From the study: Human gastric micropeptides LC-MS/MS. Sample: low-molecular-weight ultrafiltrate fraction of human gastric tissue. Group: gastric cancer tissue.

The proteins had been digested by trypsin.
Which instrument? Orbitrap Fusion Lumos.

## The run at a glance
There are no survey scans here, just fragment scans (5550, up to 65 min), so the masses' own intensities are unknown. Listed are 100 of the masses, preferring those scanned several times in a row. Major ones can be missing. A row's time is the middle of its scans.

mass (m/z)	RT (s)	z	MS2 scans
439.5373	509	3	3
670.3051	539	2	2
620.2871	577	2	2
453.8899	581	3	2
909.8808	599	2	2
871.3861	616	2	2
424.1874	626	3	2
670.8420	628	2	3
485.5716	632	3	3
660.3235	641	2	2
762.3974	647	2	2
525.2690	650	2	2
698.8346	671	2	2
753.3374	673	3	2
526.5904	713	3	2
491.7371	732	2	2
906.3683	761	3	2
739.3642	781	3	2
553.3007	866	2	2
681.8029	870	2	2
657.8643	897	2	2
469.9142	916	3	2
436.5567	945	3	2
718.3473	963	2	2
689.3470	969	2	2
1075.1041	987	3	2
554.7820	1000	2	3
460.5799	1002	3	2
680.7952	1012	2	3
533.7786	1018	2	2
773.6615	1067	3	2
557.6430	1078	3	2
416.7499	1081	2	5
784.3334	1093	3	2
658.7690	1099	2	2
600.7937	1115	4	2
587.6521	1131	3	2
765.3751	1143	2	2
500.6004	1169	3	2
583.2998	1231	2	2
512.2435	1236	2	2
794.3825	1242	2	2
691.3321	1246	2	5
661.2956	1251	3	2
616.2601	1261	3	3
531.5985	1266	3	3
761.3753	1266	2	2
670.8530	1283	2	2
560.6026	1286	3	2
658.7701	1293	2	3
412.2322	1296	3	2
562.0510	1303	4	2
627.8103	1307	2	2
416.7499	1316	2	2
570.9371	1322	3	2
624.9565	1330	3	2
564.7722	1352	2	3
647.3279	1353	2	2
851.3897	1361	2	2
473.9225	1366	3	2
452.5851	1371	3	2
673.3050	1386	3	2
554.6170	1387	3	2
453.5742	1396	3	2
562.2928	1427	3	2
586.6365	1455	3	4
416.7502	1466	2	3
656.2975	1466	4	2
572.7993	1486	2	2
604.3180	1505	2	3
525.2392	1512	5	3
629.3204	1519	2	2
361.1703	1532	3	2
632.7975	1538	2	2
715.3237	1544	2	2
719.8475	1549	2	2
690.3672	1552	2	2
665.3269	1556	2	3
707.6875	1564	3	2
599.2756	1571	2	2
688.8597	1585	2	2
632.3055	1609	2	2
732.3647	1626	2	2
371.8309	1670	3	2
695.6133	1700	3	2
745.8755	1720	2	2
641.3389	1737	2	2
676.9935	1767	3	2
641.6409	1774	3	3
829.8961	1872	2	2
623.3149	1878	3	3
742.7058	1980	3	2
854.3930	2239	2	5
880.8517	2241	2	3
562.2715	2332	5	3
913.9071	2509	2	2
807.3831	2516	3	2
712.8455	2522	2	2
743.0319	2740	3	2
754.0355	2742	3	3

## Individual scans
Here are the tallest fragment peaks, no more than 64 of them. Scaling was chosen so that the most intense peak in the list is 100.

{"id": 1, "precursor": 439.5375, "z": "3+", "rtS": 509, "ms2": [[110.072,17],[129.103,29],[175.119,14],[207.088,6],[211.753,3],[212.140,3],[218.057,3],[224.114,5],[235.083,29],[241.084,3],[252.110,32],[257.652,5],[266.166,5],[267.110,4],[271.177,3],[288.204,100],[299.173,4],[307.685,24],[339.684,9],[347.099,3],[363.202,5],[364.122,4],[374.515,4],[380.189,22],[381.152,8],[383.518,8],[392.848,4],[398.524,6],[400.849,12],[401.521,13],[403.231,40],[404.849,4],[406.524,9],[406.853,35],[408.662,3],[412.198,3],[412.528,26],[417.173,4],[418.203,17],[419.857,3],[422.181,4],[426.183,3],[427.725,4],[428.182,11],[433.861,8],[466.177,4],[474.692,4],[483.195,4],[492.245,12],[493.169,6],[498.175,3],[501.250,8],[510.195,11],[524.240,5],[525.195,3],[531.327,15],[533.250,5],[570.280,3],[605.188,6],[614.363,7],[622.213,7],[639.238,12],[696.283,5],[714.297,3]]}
Proposed peptides:
#1 NHEEEM[+15.9949]KDLR (firm)
Peak identities:
ion	m/z
y(1)	175.119
y(2)	288.204
y(3)	403.231
y(4)	531.327
y(4)^2	266.166
y(5)^2	339.684
y(8)^2	533.250
y(9)^3	401.521
b(2)	252.110
b(3)	381.152
b(4)	510.195
b(5)	639.238
y(2)-17	271.177
y(4)-17^2	257.652
y(5)-64	614.363
y(5)-64^2	307.685
y(8)-64^2	501.250
y(8)-18^2	524.240
b(2)-17	235.083
b(3)-17	364.122
b(4)-17	493.169
b(5)-17	622.213
a(2)	224.114
prec-64^3	418.203
prec-17^3	433.861
int(HE)	267.110
int(HEEE)	525.195
imm H	110.072

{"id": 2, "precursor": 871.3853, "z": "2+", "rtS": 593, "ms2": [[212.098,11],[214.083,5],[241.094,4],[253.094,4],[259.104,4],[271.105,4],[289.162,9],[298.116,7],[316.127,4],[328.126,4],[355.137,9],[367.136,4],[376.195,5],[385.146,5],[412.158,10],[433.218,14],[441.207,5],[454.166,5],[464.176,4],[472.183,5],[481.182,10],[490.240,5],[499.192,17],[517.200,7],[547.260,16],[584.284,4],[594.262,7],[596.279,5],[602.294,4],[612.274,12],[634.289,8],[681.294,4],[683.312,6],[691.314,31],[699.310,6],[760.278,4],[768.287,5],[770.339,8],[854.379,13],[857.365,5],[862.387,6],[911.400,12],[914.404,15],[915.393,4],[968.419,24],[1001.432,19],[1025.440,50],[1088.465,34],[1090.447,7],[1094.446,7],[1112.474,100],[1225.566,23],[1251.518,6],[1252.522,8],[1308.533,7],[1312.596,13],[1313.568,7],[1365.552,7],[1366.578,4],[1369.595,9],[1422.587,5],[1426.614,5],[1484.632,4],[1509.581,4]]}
Proposed peptides:
#1 GGSGGGGSISGGGYGSGGGSGGR (firm)
Peak identities:
ion	m/z
y(3)	289.162
y(4)	376.195
y(5)	433.218
y(6)	490.240
y(7)	547.260
y(8)	634.289
y(9)	691.314
y(10)	854.379
y(11)	911.400
y(12)	968.419
y(13)	1025.440
y(14)	1112.474
y(15)	1225.566
y(16)	1312.596
y(17)	1369.595
y(18)	1426.614
b(4)	259.104
b(5)	316.127
b(8)	517.200
b(17)	1252.522
b(19)	1366.578
y(14)-18	1094.446
b(4)-18	241.094
b(5)-18	298.116
b(6)-18	355.137
b(7)-18	412.158
b(8)-18	499.192
b(9)-18	612.274
b(10)-18	699.310
b(15)-18	1090.447
prec-18^2	862.387

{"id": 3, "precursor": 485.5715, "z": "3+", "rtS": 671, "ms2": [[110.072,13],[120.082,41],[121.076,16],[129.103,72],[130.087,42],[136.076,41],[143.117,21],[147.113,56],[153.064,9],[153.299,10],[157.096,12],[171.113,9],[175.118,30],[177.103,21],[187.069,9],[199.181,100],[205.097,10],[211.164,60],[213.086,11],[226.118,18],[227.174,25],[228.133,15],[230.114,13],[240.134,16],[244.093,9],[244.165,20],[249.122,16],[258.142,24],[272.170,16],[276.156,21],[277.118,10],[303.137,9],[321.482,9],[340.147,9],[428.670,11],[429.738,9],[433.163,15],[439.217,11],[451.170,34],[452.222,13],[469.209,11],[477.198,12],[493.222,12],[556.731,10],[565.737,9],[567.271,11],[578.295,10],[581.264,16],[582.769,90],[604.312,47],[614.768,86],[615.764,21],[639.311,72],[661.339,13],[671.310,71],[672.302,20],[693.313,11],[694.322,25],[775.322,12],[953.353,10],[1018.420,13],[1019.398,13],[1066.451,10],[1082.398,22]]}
Proposed peptides:
#1 ILNEM[+15.9949]RDQYEK (firm)
Peak identities:
ion	m/z
y(1)	147.113
y(2)	276.156
y(3)	439.217
y(4)	567.271
y(7)^2	493.222
y(9)^2	614.768
y(10)^2	671.310
b(2)	227.174
y(1)-18	129.103
y(1)-17	130.087
y(2)-18	258.142
y(9)-64^2	582.769
y(10)-64^2	639.311
b(9)-18^2	581.264
a(2)	199.181
imm Y	136.076

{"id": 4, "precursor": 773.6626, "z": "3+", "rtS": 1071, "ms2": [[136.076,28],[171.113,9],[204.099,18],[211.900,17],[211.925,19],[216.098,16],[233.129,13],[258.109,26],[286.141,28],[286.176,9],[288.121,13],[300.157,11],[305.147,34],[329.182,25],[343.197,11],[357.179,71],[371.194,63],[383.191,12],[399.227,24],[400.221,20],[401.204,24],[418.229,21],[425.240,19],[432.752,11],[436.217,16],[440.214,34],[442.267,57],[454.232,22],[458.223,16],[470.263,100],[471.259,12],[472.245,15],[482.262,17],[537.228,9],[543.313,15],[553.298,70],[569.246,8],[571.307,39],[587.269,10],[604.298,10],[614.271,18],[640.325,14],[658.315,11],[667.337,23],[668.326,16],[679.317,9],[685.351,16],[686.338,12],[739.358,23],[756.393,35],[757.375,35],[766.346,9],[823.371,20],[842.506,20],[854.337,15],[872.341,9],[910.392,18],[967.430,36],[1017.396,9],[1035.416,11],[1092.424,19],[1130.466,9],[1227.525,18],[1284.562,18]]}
Proposed peptides:
#1 HGSGSGQSSSYGPYGSGSGWSSSR (good)
Peak identities:
ion	m/z
y(4)	436.217
y(6)	679.317
y(7)	766.346
y(8)	823.371
y(9)	910.392
y(10)	967.430
y(11)	1130.466
y(12)	1227.525
y(12)^2	614.271
y(13)	1284.562
b(10)	872.341
b(11)	1035.416
b(12)	1092.424
b(10)-18	854.337
b(11)-18	1017.396
imm Y	136.076

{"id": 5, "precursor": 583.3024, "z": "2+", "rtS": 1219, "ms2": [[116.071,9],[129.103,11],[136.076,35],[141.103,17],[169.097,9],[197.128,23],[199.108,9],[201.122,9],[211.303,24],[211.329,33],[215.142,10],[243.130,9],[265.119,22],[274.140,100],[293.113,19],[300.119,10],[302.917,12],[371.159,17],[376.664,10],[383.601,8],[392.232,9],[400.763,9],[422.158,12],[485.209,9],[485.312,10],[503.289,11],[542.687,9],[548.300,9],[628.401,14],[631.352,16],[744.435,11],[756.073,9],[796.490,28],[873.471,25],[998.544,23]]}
Proposed peptides:
#1 YEELQVTAGR (good)
Peak identities:
ion	m/z
y(5)	503.289
y(6)	631.352
y(7)	744.435
y(8)	873.471
b(2)	293.113
b(3)	422.158
a(2)	265.119
imm Y	136.076

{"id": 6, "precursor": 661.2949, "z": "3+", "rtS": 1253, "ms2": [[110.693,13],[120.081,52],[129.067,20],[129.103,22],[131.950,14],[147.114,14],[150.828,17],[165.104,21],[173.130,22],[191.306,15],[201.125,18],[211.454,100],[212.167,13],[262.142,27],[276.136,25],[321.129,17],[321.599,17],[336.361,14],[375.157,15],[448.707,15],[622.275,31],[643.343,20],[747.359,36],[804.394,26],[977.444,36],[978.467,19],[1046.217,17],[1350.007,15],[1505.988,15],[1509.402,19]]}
Proposed peptides:
#1 FQSEEQQQTEDELQDK (good)
Peak identities:
ion	m/z
y(1)	147.114
y(2)	262.142
y(6)	747.359
y(8)	977.444
b(2)	276.136
y(1)-18	129.103
imm F	120.081

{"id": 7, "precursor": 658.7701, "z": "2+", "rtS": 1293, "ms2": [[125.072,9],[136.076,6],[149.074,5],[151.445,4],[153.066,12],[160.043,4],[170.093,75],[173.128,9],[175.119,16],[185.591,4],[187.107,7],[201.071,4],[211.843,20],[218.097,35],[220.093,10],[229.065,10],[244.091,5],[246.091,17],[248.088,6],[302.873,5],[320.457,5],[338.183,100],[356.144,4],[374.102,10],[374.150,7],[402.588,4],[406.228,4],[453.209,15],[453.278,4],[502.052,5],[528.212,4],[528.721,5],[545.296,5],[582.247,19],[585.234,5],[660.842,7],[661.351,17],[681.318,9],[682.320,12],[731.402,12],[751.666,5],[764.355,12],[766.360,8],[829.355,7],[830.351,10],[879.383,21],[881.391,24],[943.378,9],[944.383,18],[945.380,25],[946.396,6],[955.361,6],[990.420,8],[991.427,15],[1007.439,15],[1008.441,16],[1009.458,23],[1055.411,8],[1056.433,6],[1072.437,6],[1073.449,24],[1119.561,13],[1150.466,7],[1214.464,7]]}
Proposed peptides:
#1 NMQDM[+15.9949]VEDYR (firm)
Peak identities:
ion	m/z
y(1)	175.119
y(2)	338.183
y(3)	453.209
y(4)	582.247
y(5)	681.318
y(7)	943.378
b(2)	246.091
b(3)	374.150
y(6)-64	764.355
y(7)-64	879.383
y(8)-64	1007.439
b(2)-17	229.065
a(2)	218.097
imm Y	136.076
y(8)-64+i	1008.441

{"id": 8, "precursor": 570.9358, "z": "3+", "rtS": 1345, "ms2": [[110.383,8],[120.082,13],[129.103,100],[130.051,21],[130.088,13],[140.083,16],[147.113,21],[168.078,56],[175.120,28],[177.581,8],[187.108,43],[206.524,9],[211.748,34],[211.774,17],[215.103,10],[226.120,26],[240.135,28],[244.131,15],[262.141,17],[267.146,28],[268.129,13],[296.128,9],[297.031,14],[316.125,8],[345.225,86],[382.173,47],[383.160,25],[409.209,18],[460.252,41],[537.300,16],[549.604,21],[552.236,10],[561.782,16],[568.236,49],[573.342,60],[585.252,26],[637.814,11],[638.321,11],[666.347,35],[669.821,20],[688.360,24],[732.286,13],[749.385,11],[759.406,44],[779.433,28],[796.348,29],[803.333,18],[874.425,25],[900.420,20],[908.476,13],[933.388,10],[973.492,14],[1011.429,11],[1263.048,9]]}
Proposed peptides:
#1 [+42.0106]-SDKPDM[+15.9949]AEIEKFDK (firm)
Peak identities:
ion	m/z
y(1)	147.113
y(2)	262.141
y(3)	409.209
y(4)	537.300
y(5)	666.347
y(6)	779.433
y(7)	908.476
y(11)^2	669.821
b(1)	130.051
b(5)	585.252
b(6)	732.286
b(7)	803.333
y(1)-18	129.103
y(1)-17	130.088
y(2)-18	244.131
y(11)-64^2	637.814
b(5)-17	568.236
prec-64^3	549.604
imm F	120.082
y(11)-64^2+i	638.321

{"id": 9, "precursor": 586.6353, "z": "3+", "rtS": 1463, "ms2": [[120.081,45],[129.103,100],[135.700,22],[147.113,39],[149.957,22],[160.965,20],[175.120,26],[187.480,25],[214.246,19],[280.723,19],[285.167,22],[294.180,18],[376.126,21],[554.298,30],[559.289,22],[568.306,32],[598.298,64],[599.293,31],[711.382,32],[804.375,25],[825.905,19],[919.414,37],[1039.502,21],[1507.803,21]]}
Proposed peptides:
#1 QRPSEIKDYSPYFK (firm)
Peak identities:
ion	m/z
y(1)	147.113
y(2)	294.180
y(4)	554.298
y(7)	919.414
b(2)	285.167
b(5)	598.298
b(6)	711.382
b(9)^2	559.289
y(1)-18	129.103
imm F	120.081

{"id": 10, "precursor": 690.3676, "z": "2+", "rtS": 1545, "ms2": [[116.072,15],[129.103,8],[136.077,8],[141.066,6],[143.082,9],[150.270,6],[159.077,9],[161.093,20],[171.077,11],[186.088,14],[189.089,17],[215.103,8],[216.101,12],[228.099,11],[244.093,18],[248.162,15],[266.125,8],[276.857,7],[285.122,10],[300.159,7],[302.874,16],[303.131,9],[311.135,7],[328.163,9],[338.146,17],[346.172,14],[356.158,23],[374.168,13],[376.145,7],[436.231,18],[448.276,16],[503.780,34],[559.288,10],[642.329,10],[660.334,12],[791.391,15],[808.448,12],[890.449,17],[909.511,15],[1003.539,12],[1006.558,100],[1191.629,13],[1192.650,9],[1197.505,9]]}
Proposed peptides:
#1 STGGAPTFNVTVTK (firm)
Peak identities:
ion	m/z
y(2)	248.162
y(4)	448.276
y(7)	808.448
y(8)	909.511
y(9)	1006.558
y(9)^2	503.780
y(12)	1191.629
b(2)	189.089
b(4)	303.131
b(5)	374.168
y(1)-18	129.103
y(11)-17^2	559.288
b(2)-18	171.077
b(3)-18	228.099
b(4)-18	285.122
b(5)-18	356.158
a(2)	161.093
a(5)	346.172
int(TG-18)	141.066
int(TG)	159.077
int(GGA)	186.088
int(PTFNVT)	660.334

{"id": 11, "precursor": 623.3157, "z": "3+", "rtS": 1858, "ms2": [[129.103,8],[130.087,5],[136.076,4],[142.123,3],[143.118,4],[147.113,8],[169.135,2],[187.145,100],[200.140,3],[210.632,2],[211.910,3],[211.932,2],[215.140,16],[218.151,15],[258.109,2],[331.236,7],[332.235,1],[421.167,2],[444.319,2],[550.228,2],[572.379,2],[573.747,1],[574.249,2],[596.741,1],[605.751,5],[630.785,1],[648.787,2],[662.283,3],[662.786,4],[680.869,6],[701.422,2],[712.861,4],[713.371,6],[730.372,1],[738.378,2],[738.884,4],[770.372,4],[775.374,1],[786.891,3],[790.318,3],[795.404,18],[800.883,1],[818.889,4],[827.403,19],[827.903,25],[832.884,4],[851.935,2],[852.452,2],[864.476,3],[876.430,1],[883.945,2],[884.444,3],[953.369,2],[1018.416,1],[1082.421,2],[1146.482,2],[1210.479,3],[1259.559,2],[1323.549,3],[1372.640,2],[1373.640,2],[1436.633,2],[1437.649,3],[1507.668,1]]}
Proposed peptides:
#1 TLNDM[+15.9949]RQEYEQLIAK (firm)
Peak identities:
ion	m/z
y(1)	147.113
y(2)	218.151
y(3)	331.236
y(4)	444.319
y(5)	572.379
y(6)	701.422
y(11)^2	712.861
y(13)^2	827.403
y(14)^2	883.945
b(2)	215.140
b(10)^2	648.787
y(1)-18	129.103
y(1)-17	130.087
y(2)-18	200.140
y(11)-64^2	680.869
y(13)-64^2	795.404
y(13)-17^2	818.889
a(2)	187.145
int(QE)	258.109
imm Y	136.076
y(13)^2+i	827.903
y(14)^2+i	884.444

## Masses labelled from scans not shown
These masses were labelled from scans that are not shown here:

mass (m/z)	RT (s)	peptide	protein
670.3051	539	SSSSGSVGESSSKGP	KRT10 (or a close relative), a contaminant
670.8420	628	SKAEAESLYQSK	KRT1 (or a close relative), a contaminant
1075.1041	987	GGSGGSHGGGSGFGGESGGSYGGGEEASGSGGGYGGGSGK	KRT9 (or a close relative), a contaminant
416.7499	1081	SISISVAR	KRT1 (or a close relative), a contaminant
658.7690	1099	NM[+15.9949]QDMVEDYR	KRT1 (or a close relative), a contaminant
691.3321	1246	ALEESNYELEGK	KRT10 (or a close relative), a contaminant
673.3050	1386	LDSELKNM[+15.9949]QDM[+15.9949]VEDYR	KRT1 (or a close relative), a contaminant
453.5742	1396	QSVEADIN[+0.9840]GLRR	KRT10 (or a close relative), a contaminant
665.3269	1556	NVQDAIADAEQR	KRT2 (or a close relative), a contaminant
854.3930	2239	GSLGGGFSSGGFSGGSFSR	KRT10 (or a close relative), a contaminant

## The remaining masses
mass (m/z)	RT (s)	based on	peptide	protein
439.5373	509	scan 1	NHEEEM[+15.9949]KDLR	KRT10 (or a close relative), a contaminant
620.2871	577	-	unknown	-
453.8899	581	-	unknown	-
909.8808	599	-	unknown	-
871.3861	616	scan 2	GGSGGGGSISGGGYGSGGGSGGR	KRT2 (or a close relative), a contaminant
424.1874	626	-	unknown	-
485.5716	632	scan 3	ILNEM[+15.9949]RDQYEK	KRT14 (or a close relative), a contaminant
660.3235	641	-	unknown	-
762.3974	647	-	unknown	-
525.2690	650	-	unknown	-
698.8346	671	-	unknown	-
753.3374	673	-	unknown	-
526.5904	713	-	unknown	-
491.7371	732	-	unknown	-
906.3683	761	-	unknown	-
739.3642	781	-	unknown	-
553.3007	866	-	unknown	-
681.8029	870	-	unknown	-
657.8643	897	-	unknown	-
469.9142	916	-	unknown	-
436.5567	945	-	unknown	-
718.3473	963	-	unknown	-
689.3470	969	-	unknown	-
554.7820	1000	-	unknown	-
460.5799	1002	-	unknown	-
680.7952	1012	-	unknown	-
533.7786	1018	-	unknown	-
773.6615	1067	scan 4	HGSGSGQSSSYGPYGSGSGWSSSR	HRNR, a contaminant
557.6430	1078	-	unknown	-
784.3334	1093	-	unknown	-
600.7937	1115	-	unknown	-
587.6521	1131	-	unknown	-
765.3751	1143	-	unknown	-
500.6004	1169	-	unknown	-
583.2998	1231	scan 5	YEELQVTAGR	KRT6A (or a close relative), a contaminant
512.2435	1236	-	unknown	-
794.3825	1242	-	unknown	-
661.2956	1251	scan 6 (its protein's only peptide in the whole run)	FQSEEQQQTEDELQDK	CSN2 of Bos taurus, a contaminant (rests on one peptide)
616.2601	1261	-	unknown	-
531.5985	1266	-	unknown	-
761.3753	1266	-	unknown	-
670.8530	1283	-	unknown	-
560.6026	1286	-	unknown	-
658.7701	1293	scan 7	NMQDM[+15.9949]VEDYR	KRT1 (or a close relative), a contaminant
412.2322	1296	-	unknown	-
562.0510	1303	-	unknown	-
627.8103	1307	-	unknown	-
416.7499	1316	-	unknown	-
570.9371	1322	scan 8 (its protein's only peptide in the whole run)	[+42.0106]-SDKPDM[+15.9949]AEIEKFDK	TMSB4X (rests on one peptide)
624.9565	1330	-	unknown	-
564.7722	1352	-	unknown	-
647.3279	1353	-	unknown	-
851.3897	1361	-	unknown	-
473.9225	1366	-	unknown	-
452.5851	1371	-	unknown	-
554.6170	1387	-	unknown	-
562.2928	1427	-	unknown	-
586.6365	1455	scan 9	QRPSEIKDYSPYFK	KRT16 (or a close relative), a contaminant
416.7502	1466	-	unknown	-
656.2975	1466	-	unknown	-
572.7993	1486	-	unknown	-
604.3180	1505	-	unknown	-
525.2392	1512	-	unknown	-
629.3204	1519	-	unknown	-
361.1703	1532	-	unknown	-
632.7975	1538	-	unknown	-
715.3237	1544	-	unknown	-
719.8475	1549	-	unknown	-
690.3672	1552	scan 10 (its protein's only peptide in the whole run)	STGGAPTFNVTVTK	PFN1 (rests on one peptide)
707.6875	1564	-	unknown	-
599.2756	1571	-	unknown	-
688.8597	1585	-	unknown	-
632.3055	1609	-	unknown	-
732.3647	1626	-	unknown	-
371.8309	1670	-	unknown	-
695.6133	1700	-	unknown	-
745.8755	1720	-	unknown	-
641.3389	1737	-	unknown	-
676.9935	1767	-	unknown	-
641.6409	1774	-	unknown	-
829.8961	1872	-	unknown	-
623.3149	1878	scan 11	TLNDM[+15.9949]RQEYEQLIAK	KRT9 (or a close relative), a contaminant
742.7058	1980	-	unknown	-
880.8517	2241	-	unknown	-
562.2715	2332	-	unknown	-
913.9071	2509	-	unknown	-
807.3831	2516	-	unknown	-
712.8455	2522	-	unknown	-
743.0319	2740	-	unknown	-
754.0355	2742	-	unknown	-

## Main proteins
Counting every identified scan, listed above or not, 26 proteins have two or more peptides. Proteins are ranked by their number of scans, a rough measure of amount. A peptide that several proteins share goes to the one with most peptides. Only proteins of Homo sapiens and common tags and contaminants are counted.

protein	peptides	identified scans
Keratin, type II cytoskeletal 1 (KRT1, P04264), a common contaminant	23	37
Keratin, type II cytoskeletal 2 epidermal (KRT2, P35908), a common contaminant	19	35
Keratin, type I cytoskeletal 10 (KRT10, P13645), a common contaminant	12	26
Hornerin (HRNR, Q86YZ3), a common contaminant	10	12
Keratin, type I cytoskeletal 9 (KRT9, P35527), a common contaminant	4	7
Keratin, type I cytoskeletal 14 (KRT14, P02533), a common contaminant	4	5
Keratin, type I cytoskeletal 16 (KRT16, P08779), a common contaminant	4	4
Keratin, type II cytoskeletal 6A (KRT6A, P02538) (or a close relative), a common contaminant	3	4
Junction plakoglobin (JUP, P14923)	3	4
Heat shock protein HSP 90-alpha (HSP90AA1, P07900)	3	3
Desmoplakin (DSP, P15924)	3	3
Keratin, type II cytoskeletal 5 (KRT5, P13647), a common contaminant	3	3
Heat shock 70 kDa protein 1A (HSPA1A, P0DMV8)	3	3
Filaggrin-2 (FLG2, Q5D862), a common contaminant	3	3
Neuroblast differentiation-associated protein AHNAK (AHNAK, Q09666)	2	2
Histone H1.4 (H1-4, P10412) (or a close relative)	2	2
Transgelin (TAGLN, Q01995)	2	2
Triosephosphate isomerase (TPI1, P60174)	2	2
Caldesmon (CALD1, Q05682)	2	2
Heat shock cognate 71 kDa protein (HSPA8, P11142)	2	2
SERPINE1 mRNA-binding protein 1 (SERBP1, Q8NC51)	2	2
Desmoglein-1 (DSG1, Q02413), a common contaminant	2	2
Fibrinogen alpha chain (FGA, P02671)	2	2
Keratin, type II cytoskeletal 1b (KRT77, Q7Z794), a common contaminant	2	2
Matrin-3 (MATR3, P43243)	2	2
Trypsin (P00761, Sus scrofa), a common contaminant	2	2